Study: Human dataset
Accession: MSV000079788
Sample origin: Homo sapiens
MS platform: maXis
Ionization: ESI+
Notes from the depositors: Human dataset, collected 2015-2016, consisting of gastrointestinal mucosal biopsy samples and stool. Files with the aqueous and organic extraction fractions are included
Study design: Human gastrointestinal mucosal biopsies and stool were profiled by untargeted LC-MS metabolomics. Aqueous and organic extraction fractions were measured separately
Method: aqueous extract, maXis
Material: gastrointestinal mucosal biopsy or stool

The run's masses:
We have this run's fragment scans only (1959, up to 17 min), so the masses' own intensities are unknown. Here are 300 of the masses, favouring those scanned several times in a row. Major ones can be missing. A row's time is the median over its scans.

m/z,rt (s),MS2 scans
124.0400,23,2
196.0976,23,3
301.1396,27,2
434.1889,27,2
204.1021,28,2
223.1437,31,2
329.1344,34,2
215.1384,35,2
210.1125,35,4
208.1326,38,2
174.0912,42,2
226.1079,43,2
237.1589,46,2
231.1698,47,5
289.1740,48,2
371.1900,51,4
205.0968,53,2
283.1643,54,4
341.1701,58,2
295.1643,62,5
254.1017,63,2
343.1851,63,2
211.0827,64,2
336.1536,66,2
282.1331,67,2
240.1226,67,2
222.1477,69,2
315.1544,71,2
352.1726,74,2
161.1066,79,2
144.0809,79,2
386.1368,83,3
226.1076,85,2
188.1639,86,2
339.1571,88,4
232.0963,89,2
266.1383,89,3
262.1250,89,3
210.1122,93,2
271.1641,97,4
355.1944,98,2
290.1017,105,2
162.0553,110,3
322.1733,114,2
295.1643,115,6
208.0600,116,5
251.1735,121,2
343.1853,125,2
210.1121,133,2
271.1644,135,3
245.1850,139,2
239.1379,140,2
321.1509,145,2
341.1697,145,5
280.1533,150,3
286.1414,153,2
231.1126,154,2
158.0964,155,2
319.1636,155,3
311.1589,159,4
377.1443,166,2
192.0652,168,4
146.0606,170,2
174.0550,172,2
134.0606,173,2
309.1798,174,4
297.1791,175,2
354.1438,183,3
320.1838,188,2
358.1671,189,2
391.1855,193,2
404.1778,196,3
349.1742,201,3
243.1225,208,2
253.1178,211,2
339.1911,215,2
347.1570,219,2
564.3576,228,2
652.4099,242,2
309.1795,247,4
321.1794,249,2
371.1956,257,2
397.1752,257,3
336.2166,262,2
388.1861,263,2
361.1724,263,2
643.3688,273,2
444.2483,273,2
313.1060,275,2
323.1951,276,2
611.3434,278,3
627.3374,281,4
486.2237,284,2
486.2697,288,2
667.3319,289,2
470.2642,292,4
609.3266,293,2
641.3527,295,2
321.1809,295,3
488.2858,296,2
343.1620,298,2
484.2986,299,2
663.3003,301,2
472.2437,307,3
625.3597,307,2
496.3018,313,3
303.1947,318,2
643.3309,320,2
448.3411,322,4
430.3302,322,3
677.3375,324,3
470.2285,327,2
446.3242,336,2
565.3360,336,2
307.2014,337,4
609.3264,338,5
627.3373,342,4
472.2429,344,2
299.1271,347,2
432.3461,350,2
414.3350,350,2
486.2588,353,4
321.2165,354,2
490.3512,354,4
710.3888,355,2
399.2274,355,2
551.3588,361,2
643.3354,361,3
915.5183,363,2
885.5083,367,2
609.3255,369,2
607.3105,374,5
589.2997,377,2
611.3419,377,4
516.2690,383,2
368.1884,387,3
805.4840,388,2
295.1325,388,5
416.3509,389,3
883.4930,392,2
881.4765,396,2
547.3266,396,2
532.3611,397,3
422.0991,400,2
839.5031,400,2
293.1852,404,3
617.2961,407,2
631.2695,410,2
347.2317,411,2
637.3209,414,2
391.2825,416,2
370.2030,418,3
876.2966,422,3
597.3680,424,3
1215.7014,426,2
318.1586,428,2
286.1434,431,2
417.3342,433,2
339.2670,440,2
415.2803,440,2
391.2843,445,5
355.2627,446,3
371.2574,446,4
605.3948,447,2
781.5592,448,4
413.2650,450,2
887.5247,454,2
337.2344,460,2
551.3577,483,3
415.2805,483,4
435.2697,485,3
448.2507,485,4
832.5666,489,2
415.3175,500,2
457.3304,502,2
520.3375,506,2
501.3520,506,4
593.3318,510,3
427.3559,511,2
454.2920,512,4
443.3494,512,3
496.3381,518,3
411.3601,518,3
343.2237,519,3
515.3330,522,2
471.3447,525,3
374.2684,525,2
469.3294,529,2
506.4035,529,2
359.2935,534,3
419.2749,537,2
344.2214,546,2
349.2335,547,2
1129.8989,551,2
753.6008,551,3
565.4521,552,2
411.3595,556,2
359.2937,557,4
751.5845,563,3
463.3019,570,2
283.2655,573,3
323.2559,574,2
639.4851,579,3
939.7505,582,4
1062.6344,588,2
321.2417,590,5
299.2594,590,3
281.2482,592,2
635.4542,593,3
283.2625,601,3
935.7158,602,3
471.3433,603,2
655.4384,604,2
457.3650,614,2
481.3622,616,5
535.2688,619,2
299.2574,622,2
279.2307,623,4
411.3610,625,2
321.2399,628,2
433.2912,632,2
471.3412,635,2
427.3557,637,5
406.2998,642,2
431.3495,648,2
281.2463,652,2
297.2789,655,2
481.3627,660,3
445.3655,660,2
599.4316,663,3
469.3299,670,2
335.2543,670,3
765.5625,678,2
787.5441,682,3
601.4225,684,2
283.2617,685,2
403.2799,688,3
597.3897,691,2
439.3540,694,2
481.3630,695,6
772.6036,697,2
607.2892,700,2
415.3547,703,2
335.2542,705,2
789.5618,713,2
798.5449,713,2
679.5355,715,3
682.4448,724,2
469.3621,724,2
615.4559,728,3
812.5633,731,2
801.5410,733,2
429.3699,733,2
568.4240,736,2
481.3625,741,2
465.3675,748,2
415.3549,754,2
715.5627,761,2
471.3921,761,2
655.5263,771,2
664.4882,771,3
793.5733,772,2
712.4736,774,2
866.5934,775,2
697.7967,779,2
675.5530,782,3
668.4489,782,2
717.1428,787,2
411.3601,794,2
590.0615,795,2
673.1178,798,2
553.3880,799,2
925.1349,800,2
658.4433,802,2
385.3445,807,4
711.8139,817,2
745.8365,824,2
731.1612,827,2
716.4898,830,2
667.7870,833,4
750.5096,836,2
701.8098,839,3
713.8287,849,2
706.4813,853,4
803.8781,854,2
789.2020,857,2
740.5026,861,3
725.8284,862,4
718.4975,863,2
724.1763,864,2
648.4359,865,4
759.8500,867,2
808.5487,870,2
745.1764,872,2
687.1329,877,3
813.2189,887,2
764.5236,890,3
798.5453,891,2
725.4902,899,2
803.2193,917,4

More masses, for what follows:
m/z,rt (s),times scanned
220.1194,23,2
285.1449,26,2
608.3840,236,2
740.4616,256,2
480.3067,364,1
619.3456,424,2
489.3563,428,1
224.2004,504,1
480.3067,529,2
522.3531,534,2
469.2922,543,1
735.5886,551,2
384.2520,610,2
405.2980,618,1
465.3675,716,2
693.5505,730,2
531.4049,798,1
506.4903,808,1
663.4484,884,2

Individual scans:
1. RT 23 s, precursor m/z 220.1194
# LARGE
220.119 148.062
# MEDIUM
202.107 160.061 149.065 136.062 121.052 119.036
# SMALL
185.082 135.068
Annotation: [M+H]+ of C10H13N5O; best candidate, uncertain: Zeatin, CC(=CCNc1nc[nH]c2ncnc1-2)CO.
Peak assignments: 119.036 C7H5NO+•; 136.062 C5H6N5+ (C5H8O lost); 148.062 C6H6N5+ (C4H8O lost); 160.061 C7H6N5+ (C3H8O lost); 202.107 C10H12N5+ (H2O lost); 220.119 C10H14N5O+ (precursor)
Chance of each structure for C10H13N5O [M+H]+: Zeatin, CC(=CCNc1nc[nH]c2ncnc1-2)CO: 0.58; 3-ethyl-1-(7H-purin-6-yl)azetidin-3-ol, CCC1(O)CN(c2ncnc3nc[nH]c23)C1: 0.09; other: 0.33

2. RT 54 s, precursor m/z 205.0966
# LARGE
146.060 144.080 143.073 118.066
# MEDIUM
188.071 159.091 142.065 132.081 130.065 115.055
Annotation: [M+H]+, C11H12N2O2, NC(Cc1c[nH]c2ccccc12)C(=O)O, Tryptophan [level 2].
Peak assignments: 115.055 C9H7+ (C2H6N2O2 lost); 118.066 C8H8N+ (piece *c1c[nH]c2ccccc12); 130.065 C9H8N+ indolylmethyl (quinolinium); 132.081 C9H10N+ (piece *Cc1c[nH]c2ccccc12); 142.065 C10H8N+ (CH5NO2 lost); 143.073 C10H9N+•; 144.080 C10H10N+ (CH3NO2 lost); 146.060 C9H8NO+ (C2H5NO lost); 159.091 C10H11N2+ tryptophan immonium; 188.071 C11H10NO2+ (NH3 lost)

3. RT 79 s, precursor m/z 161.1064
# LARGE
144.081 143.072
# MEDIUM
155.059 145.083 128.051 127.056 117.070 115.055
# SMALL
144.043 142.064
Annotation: Likely Tryptamine, NCCc1c[nH]c2ccccc12 (C10H12N2, [M+H]+).
Peak assignments: 115.055 C9H7+ (CH6N2 lost); 117.070 C9H9+ (CH4N2 lost); 143.072 C10H9N+•; 144.081 C10H10N+ (NH3 lost)
Chance of each structure for C10H12N2 [M+H]+: Tryptamine, NCCc1c[nH]c2ccccc12: 0.83; other: 0.17

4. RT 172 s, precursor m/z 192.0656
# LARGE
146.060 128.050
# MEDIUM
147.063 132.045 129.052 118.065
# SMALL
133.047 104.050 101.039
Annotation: (2-oxo-2,3-dihydro-1H-indol-3-yl)acetic acid, C10H9NO3, [M+H]+, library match (level 2). SMILES C(C(=O)O)C1C(O)=Nc2ccccc21.
Peak assignments: 101.039 C8H5+ (C2H5NO3 lost); 104.050 C7H6N+ (C3H4O3 lost); 118.065 C8H8N+ (C2H2O3 lost); 128.050 C9H6N+ (CH2O2 + H2O lost); 132.045 C8H6NO+ (piece *C1C(O)=Nc2ccccc21); 146.060 C9H8NO+ (CH2O2 lost)

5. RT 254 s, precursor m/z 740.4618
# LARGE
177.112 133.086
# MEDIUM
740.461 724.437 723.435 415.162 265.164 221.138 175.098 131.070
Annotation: Likely HO-PEG16-OH, OCCOCCOCCOCCOCCOCCOCCOCCOCCOCCOCCOCCOCCOCCOCCOCCO or a close isomer (C32H66O17, [M+NH4]+).
Peak assignments: 131.070 C6H11O3+; 133.086 C6H13O3+; 177.112 C8H17O4+; 221.138 C10H21O5+; 265.164 C12H25O6+; 723.435 C32H67O17+ (NH3 lost); 740.461 C32H70NO17+ (precursor)
Chance of each structure for C32H66O17 [M+NH4]+: HO-PEG16-OH, OCCOCCOCCOCCOCCOCCOCCOCCOCCOCCOCCOCCOCCOCCOCCOCCO: 0.47; CCOC(O)COCCOCCOCCOCCOCCOCCOCCOCCOCCOCCOCCOCCOCCOCCO: 0.05; other: 0.48

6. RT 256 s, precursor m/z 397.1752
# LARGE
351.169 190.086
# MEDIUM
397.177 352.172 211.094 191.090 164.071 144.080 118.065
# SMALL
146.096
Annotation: [M+H]+ of C22H24N2O5. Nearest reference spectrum Benazeprilat, O=C(O)CN1C(=O)C(NC(CCc2ccccc2)C(=O)O)CCc2ccccc21; the fit is partial, so an isomer is as likely.
Peak assignments: 118.065 C8H8N+; 144.080 C10H10N+; 146.096 C10H12N+; 164.071 C9H10NO2+; 190.086 C11H12NO2+; 351.169 C21H23N2O3+ (CH2O2 lost); 397.177 C22H25N2O5+ (precursor)

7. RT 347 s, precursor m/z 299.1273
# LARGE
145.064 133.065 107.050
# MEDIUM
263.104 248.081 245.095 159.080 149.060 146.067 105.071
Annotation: Tentative: Enterolactone (C18H18O4, [M+H]+), O=C1OCC(Cc2cccc(O)c2)C1Cc1cccc(O)c1, or a close isomer.
Peak assignments: 107.050 C7H7O+; 133.065 C9H9O+; 145.064 C10H9O+; 149.060 C9H9O2+; 159.080 C11H11O+; 245.095 C18H13O+ (3 H2O lost); 248.081 C17H12O2+•

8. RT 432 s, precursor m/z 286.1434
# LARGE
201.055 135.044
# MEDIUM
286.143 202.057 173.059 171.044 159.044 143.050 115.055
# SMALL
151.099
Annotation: C17H19NO3, seen as [M+H]+. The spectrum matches Piperine, O=C(C=CC=Cc1ccc2c(c1)OCO2)N1CCCCC1 (MSI level 2).
Peak assignments: 115.055 C9H7+; 135.044 C8H7O2+; 143.050 C10H7O+; 159.044 C10H7O2+; 171.044 C11H7O2+; 173.059 C11H9O2+ (piece *C=CC=Cc1ccc2c(c1)OCO2); 201.055 C12H9O3+ (piece *C(=O)C=CC=Cc1ccc2c(c1)OCO2); 286.143 C17H20NO3+ (precursor)

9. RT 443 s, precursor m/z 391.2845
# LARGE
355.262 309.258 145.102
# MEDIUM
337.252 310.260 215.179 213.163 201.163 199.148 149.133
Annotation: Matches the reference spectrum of 12-Ketolithocholic acid. Formula C24H38O4, ion [M+H]+, structure CC(CCC(=O)O)C1CCC2C3CCC4CC(O)CCC4(C)C3CC(=O)C12C.
Peak assignments: 145.102 C11H13+; 149.133 C11H17+; 199.148 C15H19+; 201.163 C15H21+; 213.163 C16H21+; 215.179 C16H23+; 309.258 C23H33+; 337.252 C24H33O+ (3 H2O lost); 355.262 C24H35O2+ (2 H2O lost)

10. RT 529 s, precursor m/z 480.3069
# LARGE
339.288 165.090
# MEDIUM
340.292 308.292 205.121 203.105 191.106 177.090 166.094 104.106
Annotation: LPE 18:1, C23H46NO7P, [M+H]+; lysophosphatidylethanolamine by its class-specific fragments.
Peak assignments: 165.090 C10H13O2+; 177.090 C11H13O2+; 191.106 C12H15O2+; 205.121 C13H17O2+; 339.288 C21H39O3+

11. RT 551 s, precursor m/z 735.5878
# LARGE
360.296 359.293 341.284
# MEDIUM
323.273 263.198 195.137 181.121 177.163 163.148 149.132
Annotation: Tentatively CC(CCC(=O)OC1CCC2(C)C(CCC3C2CCC2(C)C(C(C)CCC(=O)O)CCC32)C1)C1CCC2C3CCC4CC(O)CCC4(C)C3CCC12C or a related isomer (C48H78O5, [M+H]+).
Peak assignments: 149.132 C11H17+; 163.148 C12H19+; 177.163 C13H21+; 195.137 C12H19O2+; 323.273 C24H35+; 341.284 C24H37O+; 359.293 C24H39O2+
Chance of each structure for C48H78O5 [M+H]+: CC(CCC(=O)OC1CCC2(C)C(CCC3C2CCC2(C)C(C(C)CCC(=O)O)CCC32)C1)C1CCC2C3CCC4CC(O)CCC4(C)C3CCC12C: 0.25; CC(CCC(=O)OC(=O)CCC(C)C1CCC2C3CCC4CC(O)CCC4(C)C3CCC12C)C1CCC2C3CCC4CC(O)CCC4(C)C3CCC12C: 0.04; other: 0.71

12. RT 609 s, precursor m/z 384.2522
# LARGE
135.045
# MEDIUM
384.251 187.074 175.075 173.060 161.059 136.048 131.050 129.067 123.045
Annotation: Level 3: C24H33NO3 | [M+H]+ | guineensine or isomer | CC(C)CNC(=O)C=CC=CCCCCCCC=Cc1ccc2c(c1)OCO2 Chain isomers are possible.
Peak assignments: 123.045 C7H7O2+; 131.050 C9H7O+; 135.045 C8H7O2+; 161.059 C10H9O2+; 173.060 C11H9O2+; 175.075 C11H11O2+; 187.074 C12H11O2+; 384.251 C24H34NO3+ (precursor)

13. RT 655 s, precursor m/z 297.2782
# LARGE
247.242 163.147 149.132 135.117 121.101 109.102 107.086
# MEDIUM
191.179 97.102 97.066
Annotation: Lipid FA 18:1 methyl ester (C19H36O2, [M+H]+); chains and positions are not fixed.
Peak assignments: 97.066 C6H9O+; 97.102 C7H13+; 107.086 C8H11+; 109.102 C8H13+; 121.101 C9H13+; 135.117 C10H15+; 149.132 C11H17+; 163.147 C12H19+; 247.242 C18H31+

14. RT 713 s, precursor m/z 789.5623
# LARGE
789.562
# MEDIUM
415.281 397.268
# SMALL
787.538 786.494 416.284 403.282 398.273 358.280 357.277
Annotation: Tentatively CC(CCC(=O)O)C1CCC2C3C(O)CC4CC(OC(=O)CCC(C)C5CCC6C7CCC8CC(O)CCC8(C)C7CC(O)C56C)CCC4(C)C3CCC12C or a related isomer (C48H78O7, [M+Na]+).

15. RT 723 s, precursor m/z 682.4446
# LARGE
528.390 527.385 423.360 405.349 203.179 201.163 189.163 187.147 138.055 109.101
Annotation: Tentatively 7-Epizucchini factor A, CC1(COC(=O)c2ccccc2)CCC2(C)CCC3(C)C4=C(CCC3(C)C2C1)C1(C)CCC(OC(=O)c2ccc(N)cc2)C(C)(C)C1CC4O or a related isomer (C44H59NO5, [M+H]+).
Peak assignments: 109.101 C8H13+; 138.055 C7H8NO2+; 189.163 C14H21+; 201.163 C15H21+; 203.179 C15H23+; 405.349 C30H45+; 423.360 C30H47O+; 527.385 C37H51O2+
Chance of each structure for C44H59NO5 [M+H]+: 7-Epizucchini factor A, CC1(COC(=O)c2ccccc2)CCC2(C)CCC3(C)C4=C(CCC3(C)C2C1)C1(C)CCC(OC(=O)c2ccc(N)cc2)C(C)(C)C1CC4O: 0.42; other: 0.58

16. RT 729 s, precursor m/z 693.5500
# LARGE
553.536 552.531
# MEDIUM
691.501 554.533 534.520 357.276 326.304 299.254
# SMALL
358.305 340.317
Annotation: Likely the lipid PE-Cer 35:0;O3 (C37H77N2O7P, [M+H]+).
Peak assignments: 326.304 C20H40NO2+; 357.276 C19H37N2O4+; 552.531 C35H70NO3+

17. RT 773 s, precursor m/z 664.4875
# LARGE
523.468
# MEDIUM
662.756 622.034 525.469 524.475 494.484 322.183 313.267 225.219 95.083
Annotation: [M+H]+ of PE 30:0, C35H70NO8P (rule-based lipid annotation).

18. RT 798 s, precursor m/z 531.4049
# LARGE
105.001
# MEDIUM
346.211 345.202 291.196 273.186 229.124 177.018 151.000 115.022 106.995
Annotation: Tentatively CCCCCCCCCCCCOC(=O)CCSCCC(=O)OCCCCCCC(O)CCCCC or a related isomer (C30H58O5S, [M+H]+).
Peak assignments: 105.001 C3H5O2S+; 115.022 C5H7OS+; 273.186 C18H25O2+; 291.196 C18H27O3+

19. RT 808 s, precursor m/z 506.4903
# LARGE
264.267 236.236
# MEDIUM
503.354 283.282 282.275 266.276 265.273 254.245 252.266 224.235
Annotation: Cer 33:1;O2, C33H65NO3, [M+H-H2O]+; ceramide by its class-specific fragments.
Peak assignments: 236.236 C16H30N+; 264.267 C18H34N+

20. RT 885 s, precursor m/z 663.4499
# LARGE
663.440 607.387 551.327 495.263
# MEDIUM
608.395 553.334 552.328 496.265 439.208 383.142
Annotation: [M+H]+ of C42H63O4P; best candidate, uncertain: Tris(2,4-di-tert-butylphenyl)phosphate, CC(C)(C)c1ccc(OP(=O)(Oc2ccc(C(C)(C)C)cc2C(C)(C)C)Oc2ccc(C(C)(C)C)cc2C(C)(C)C)c(C(C)(C)C)c1.
Peak assignments: 383.142 C22H24O4P+; 495.263 C30H40O4P+; 551.327 C34H48O4P+; 607.387 C38H56O4P+ (C4H8 lost); 608.395 C38H57O4P+•
Chance of each structure for C42H63O4P [M+H]+: Tris(2,4-di-tert-butylphenyl)phosphate, CC(C)(C)c1ccc(OP(=O)(Oc2ccc(C(C)(C)C)cc2C(C)(C)C)Oc2ccc(C(C)(C)C)cc2C(C)(C)C)c(C(C)(C)C)c1: 0.61; other: 0.39

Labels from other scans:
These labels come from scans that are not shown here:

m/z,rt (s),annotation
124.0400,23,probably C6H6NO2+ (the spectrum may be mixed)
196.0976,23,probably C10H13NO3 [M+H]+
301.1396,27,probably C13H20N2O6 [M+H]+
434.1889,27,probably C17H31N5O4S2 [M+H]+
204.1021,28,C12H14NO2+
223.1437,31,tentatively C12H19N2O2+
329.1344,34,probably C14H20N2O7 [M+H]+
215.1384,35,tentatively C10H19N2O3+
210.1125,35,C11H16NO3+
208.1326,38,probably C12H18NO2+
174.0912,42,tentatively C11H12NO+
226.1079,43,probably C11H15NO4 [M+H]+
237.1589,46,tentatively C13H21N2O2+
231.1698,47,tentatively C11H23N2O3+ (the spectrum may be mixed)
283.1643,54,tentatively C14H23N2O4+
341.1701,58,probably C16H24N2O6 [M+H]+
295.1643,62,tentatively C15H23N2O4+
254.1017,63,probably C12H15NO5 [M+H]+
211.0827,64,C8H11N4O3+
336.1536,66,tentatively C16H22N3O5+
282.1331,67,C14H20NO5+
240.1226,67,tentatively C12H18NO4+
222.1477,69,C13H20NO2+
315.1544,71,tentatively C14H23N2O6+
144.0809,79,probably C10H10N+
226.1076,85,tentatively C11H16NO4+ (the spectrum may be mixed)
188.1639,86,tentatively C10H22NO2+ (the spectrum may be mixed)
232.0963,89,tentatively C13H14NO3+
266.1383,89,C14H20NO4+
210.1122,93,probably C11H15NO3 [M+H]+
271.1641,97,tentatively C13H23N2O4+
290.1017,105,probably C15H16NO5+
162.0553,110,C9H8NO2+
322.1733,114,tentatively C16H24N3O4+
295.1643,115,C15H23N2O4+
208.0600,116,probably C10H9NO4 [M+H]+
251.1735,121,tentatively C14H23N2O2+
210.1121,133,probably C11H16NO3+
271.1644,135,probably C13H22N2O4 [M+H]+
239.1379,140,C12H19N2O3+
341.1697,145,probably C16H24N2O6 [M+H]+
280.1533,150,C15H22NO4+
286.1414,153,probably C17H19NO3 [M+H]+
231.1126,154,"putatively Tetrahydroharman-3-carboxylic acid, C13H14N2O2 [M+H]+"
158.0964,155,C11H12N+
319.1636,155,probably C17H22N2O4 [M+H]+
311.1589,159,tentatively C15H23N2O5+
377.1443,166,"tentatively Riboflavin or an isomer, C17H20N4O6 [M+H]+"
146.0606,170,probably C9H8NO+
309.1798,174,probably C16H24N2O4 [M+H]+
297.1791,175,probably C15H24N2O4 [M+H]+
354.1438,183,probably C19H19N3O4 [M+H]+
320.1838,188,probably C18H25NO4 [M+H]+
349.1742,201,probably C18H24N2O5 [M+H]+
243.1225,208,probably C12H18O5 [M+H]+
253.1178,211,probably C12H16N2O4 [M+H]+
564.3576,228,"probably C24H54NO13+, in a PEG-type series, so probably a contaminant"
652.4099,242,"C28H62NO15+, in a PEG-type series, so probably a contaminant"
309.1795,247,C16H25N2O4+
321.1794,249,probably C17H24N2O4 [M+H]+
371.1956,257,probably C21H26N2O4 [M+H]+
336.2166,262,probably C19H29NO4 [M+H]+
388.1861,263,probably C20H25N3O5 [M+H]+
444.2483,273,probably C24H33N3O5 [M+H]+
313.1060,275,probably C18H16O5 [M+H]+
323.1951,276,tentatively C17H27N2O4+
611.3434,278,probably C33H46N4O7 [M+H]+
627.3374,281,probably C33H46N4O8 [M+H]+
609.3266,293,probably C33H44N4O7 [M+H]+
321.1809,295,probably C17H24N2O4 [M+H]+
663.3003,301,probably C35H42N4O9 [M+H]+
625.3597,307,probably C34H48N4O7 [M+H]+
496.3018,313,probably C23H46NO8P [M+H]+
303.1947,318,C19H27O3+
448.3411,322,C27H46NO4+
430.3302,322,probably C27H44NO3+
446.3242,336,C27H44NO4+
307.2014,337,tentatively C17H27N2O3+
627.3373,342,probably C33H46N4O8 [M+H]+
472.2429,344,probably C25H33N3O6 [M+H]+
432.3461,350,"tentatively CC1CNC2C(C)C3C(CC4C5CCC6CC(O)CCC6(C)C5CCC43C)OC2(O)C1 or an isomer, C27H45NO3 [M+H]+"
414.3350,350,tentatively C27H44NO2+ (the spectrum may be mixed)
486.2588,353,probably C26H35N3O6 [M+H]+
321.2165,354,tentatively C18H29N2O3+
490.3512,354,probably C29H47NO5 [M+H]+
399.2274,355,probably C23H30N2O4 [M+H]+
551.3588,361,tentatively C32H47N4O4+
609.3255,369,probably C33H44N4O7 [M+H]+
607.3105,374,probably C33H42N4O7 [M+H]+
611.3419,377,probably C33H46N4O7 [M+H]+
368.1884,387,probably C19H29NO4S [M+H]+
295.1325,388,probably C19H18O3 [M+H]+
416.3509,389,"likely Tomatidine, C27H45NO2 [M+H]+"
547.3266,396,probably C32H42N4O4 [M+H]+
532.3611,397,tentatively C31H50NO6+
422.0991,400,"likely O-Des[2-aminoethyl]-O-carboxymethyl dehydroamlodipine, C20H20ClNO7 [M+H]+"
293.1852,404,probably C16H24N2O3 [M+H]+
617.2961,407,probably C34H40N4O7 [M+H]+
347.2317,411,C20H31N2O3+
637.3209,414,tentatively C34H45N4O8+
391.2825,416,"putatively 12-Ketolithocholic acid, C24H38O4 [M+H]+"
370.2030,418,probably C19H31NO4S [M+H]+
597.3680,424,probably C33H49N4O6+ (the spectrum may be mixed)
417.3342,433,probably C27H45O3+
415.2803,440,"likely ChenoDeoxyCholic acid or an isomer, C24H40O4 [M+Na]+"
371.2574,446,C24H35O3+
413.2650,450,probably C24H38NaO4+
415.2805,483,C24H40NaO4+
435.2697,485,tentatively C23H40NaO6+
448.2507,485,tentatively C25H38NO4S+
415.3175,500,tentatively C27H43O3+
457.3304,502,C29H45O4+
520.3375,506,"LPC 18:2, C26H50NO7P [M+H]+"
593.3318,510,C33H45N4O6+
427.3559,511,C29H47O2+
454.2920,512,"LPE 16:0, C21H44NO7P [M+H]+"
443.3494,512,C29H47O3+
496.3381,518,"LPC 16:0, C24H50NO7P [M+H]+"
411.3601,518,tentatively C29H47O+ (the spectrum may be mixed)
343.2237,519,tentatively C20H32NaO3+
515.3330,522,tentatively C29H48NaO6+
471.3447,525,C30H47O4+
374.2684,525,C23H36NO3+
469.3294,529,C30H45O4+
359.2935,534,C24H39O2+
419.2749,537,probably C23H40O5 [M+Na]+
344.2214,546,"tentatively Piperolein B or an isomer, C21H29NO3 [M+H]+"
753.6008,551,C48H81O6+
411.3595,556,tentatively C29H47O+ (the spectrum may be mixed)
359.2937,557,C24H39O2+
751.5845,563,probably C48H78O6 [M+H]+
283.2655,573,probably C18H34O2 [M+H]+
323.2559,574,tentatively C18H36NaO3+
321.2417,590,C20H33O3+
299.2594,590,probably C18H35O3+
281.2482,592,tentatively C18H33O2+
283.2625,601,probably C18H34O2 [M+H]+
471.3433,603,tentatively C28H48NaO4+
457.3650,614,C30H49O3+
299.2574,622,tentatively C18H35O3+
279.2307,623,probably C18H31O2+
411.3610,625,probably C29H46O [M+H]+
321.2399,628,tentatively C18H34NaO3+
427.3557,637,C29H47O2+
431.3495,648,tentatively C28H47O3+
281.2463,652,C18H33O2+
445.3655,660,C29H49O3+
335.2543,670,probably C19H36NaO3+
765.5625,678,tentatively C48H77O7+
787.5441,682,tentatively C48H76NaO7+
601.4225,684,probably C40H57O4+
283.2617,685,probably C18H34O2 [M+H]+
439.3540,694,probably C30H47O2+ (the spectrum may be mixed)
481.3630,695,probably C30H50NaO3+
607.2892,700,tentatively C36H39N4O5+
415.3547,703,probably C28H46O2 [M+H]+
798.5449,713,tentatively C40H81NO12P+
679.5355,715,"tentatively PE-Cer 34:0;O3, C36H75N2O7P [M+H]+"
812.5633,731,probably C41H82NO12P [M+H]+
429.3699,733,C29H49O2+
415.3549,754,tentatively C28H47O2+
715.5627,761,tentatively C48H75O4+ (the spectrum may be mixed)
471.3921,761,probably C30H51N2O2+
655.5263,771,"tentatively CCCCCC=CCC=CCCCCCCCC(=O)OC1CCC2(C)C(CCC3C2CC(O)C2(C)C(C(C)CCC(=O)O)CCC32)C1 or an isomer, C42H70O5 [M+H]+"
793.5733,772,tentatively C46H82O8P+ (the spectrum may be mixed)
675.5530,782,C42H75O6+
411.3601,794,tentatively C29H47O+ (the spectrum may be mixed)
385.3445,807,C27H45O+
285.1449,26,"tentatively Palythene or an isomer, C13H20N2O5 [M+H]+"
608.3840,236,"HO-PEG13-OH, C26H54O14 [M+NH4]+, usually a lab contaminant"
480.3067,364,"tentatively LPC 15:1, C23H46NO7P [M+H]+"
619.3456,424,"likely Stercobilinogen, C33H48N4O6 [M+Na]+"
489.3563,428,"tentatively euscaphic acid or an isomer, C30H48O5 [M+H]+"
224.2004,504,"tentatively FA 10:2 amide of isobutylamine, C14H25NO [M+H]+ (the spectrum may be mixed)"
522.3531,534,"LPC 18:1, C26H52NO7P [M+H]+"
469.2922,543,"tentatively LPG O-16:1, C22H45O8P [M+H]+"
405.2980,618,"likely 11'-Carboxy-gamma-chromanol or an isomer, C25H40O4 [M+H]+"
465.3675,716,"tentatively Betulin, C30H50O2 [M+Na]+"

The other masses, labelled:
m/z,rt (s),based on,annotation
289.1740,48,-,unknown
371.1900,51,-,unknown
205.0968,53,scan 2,"putatively Tryptophan, C11H12N2O2 [M+H]+"
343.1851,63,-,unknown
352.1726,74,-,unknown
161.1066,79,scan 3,"likely Tryptamine, C10H12N2 [M+H]+"
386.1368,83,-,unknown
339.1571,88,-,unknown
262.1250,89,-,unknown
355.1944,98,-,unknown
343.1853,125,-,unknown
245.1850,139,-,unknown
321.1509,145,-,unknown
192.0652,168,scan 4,"putatively (2-oxo-2,3-dihydro-1H-indol-3-yl)acetic acid, C10H9NO3 [M+H]+"
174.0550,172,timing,"probably [M+H-H2O]+ of the molecule that gives 192.0652 (putatively (2-oxo-2,3-dihydro-1H-indol-3-yl)acetic acid)"
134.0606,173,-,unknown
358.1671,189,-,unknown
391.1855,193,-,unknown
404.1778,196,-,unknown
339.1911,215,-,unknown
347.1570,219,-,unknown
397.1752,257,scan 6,"tentatively Benazeprilat or an isomer, C22H24N2O5 [M+H]+"
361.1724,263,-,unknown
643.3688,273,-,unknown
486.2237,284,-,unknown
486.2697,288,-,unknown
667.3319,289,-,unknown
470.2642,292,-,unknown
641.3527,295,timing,probably [2M+H]+ of the molecule that gives 321.1809 (C17H24N2O4)
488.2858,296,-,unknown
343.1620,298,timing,probably [M+Na]+ of the molecule that gives 321.1809 (C17H24N2O4)
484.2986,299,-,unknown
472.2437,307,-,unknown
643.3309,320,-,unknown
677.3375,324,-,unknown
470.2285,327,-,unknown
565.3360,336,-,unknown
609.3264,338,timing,probably [M+H-H2O]+ of the molecule that gives 627.3373 (C33H46N4O8)
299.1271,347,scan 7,"tentatively Enterolactone or an isomer, C18H18O4 [M+H]+"
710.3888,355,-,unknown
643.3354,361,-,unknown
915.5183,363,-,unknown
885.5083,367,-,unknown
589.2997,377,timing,probably [M+H-H2O]+ of the molecule that gives 607.3105 (C33H42N4O7)
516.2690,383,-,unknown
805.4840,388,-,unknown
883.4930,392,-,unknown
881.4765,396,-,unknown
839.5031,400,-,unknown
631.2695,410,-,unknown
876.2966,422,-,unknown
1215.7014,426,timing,probably [2M+Na]+ of the molecule that gives 619.3456 (likely Stercobilinogen)
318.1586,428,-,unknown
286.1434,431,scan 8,"putatively Piperine, C17H19NO3 [M+H]+"
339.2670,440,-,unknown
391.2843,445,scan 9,"putatively 12-Ketolithocholic acid, C24H38O4 [M+H]+"
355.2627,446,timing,probably [M+H-2H2O]+ of the molecule that gives 391.2843 (putatively 12-Ketolithocholic acid)
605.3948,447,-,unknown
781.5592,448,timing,probably [2M+H]+ of the molecule that gives 391.2843 (putatively 12-Ketolithocholic acid)
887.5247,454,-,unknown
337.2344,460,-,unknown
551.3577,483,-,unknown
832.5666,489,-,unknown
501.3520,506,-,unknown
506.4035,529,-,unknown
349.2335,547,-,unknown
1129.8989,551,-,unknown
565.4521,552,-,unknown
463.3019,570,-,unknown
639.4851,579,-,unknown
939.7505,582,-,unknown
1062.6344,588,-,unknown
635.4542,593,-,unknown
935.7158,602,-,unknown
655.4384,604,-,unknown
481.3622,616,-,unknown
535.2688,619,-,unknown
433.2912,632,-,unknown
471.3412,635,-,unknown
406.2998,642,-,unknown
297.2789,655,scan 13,"FA 18:1 methyl ester, C19H36O2 [M+H]+"
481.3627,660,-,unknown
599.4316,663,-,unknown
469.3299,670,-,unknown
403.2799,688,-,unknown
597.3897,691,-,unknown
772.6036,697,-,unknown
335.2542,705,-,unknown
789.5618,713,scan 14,"tentatively CC(CCC(=O)O)C1CCC2C3C(O)CC4CC(OC(=O)CCC(C)C5CCC6C7CCC8CC(O)CCC8(C)C7CC(O)C56C)CCC4(C)C3CCC12C or an isomer, C48H78O7 [M+Na]+"
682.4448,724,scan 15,"tentatively 7-Epizucchini factor A or an isomer, C44H59NO5 [M+H]+"
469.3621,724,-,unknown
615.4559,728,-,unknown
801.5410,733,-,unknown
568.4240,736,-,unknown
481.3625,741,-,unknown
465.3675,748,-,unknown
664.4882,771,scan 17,"PE 30:0, C35H70NO8P [M+H]+"
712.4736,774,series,"likely a PEG-type polymer or detergent, in a series 44.026 Da apart in neutral mass"
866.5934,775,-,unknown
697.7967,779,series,"likely a PEG-type polymer or detergent, in a series 44.026 Da apart in neutral mass"
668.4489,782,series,"likely a PEG-type polymer or detergent, in a series 44.026 Da apart in neutral mass"
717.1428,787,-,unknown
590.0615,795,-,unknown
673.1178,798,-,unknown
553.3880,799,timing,"probably [M+Na]+ of the molecule that gives 531.4049 (tentatively CCCCCCCCCCCCOC(=O)CCSCCC(=O)OCCCCCCC(O)CCCCC or an isomer), usually a lab contaminant"
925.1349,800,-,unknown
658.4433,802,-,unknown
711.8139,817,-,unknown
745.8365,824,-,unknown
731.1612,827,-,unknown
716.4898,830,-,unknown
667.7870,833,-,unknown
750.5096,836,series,"likely a PEG-type polymer or detergent, in a series 44.026 Da apart in neutral mass"
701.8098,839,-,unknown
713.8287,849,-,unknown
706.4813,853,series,"likely a PEG-type polymer or detergent, in a series 44.026 Da apart in neutral mass"
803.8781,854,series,"likely a PEG-type polymer or detergent, in a series 44.026 Da apart in neutral mass"
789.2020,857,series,"likely a PEG-type polymer or detergent, in a series 44.026 Da apart in neutral mass"
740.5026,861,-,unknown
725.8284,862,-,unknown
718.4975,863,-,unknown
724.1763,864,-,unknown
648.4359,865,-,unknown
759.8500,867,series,"likely a PEG-type polymer or detergent, in a series 44.026 Da apart in neutral mass"
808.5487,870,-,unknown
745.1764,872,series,"likely a PEG-type polymer or detergent, in a series 44.026 Da apart in neutral mass"
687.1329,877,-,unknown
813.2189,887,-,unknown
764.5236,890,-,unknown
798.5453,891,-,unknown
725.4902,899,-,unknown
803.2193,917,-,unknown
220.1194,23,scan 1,"tentatively Zeatin, C10H13N5O [M+H]+"
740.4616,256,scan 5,"likely HO-PEG16-OH or an isomer, C32H66O17 [M+NH4]+, usually a lab contaminant"
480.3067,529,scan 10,"LPE 18:1, C23H46NO7P [M+H]+"
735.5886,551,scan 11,"tentatively CC(CCC(=O)OC1CCC2(C)C(CCC3C2CCC2(C)C(C(C)CCC(=O)O)CCC32)C1)C1CCC2C3CCC4CC(O)CCC4(C)C3CCC12C or an isomer, C48H78O5 [M+H]+"
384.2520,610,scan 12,"tentatively guineensine or an isomer, C24H33NO3 [M+H]+"
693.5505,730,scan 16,"likely PE-Cer 35:0;O3, C37H77N2O7P [M+H]+"
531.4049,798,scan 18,"tentatively CCCCCCCCCCCCOC(=O)CCSCCC(=O)OCCCCCCC(O)CCCCC or an isomer, C30H58O5S [M+H]+, usually a lab contaminant"
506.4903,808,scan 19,"Cer 33:1;O2, C33H65NO3 [M+H-H2O]+"
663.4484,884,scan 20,"tentatively Tris(2,4-di-tert-butylphenyl)phosphate, C42H63O4P [M+H]+, usually a lab contaminant"

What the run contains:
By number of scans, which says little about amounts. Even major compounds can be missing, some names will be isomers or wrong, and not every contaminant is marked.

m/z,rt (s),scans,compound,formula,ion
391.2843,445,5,putatively 12-Ketolithocholic acid,C24H38O4,[M+H]+
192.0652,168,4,"putatively (2-oxo-2,3-dihydro-1H-indol-3-yl)acetic acid",C10H9NO3,[M+H]+
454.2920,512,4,LPE 16:0,C21H44NO7P,[M+H]+
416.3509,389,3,likely Tomatidine,C27H45NO2,[M+H]+
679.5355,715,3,tentatively PE-Cer 34:0;O3,C36H75N2O7P,[M+H]+
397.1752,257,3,tentatively Benazeprilat or an isomer,C22H24N2O5,[M+H]+
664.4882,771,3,PE 30:0,C35H70NO8P,[M+H]+
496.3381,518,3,LPC 16:0,C24H50NO7P,[M+H]+
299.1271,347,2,tentatively Enterolactone or an isomer,C18H18O4,[M+H]+
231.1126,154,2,putatively Tetrahydroharman-3-carboxylic acid,C13H14N2O2,[M+H]+
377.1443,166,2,tentatively Riboflavin or an isomer,C17H20N4O6,[M+H]+
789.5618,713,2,tentatively CC(CCC(=O)O)C1CCC2C3C(O)CC4CC(OC(=O)CCC(C)C5CCC6C7CCC8CC(O)CCC8(C)C7CC(O)C56C)CCC4(C)C3CCC12C or an isomer,C48H78O7,[M+Na]+
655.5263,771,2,tentatively CCCCCC=CCC=CCCCCCCCC(=O)OC1CCC2(C)C(CCC3C2CC(O)C2(C)C(C(C)CCC(=O)O)CCC32)C1 or an isomer,C42H70O5,[M+H]+
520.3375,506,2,LPC 18:2,C26H50NO7P,[M+H]+
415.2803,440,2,likely ChenoDeoxyCholic acid or an isomer,C24H40O4,[M+Na]+
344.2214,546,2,tentatively Piperolein B or an isomer,C21H29NO3,[M+H]+
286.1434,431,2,putatively Piperine,C17H19NO3,[M+H]+
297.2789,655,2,FA 18:1 methyl ester,C19H36O2,[M+H]+
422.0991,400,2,likely O-Des[2-aminoethyl]-O-carboxymethyl dehydroamlodipine,C20H20ClNO7,[M+H]+
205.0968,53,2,putatively Tryptophan,C11H12N2O2,[M+H]+
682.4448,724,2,tentatively 7-Epizucchini factor A or an isomer,C44H59NO5,[M+H]+
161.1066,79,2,likely Tryptamine,C10H12N2,[M+H]+
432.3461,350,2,tentatively CC1CNC2C(C)C3C(CC4C5CCC6CC(O)CCC6(C)C5CCC43C)OC2(O)C1 or an isomer,C27H45NO3,[M+H]+
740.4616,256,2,"likely HO-PEG16-OH or an isomer, usually a lab contaminant",C32H66O17,[M+NH4]+
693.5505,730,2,likely PE-Cer 35:0;O3,C37H77N2O7P,[M+H]+
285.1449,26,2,tentatively Palythene or an isomer,C13H20N2O5,[M+H]+
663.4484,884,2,"tentatively Tris(2,4-di-tert-butylphenyl)phosphate, usually a lab contaminant",C42H63O4P,[M+H]+
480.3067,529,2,LPE 18:1,C23H46NO7P,[M+H]+
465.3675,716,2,tentatively Betulin,C30H50O2,[M+Na]+
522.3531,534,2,LPC 18:1,C26H52NO7P,[M+H]+
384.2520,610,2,tentatively guineensine or an isomer,C24H33NO3,[M+H]+
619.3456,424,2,likely Stercobilinogen,C33H48N4O6,[M+Na]+
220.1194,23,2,tentatively Zeatin,C10H13N5O,[M+H]+
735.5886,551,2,tentatively CC(CCC(=O)OC1CCC2(C)C(CCC3C2CCC2(C)C(C(C)CCC(=O)O)CCC32)C1)C1CCC2C3CCC4CC(O)CCC4(C)C3CCC12C or an isomer,C48H78O5,[M+H]+
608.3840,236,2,"HO-PEG13-OH, usually a lab contaminant",C26H54O14,[M+NH4]+
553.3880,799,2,"tentatively CCCCCCCCCCCCOC(=O)CCSCCC(=O)OCCCCCCC(O)CCCCC or an isomer, usually a lab contaminant",C30H58O5S,probably [M+Na]+
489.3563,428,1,tentatively euscaphic acid or an isomer,C30H48O5,[M+H]+
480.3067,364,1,tentatively LPC 15:1,C23H46NO7P,[M+H]+
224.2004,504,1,tentatively FA 10:2 amide of isobutylamine (the spectrum may be mixed),C14H25NO,[M+H]+
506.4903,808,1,Cer 33:1;O2,C33H65NO3,[M+H-H2O]+
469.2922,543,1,tentatively LPG O-16:1,C22H45O8P,[M+H]+
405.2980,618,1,likely 11'-Carboxy-gamma-chromanol or an isomer,C25H40O4,[M+H]+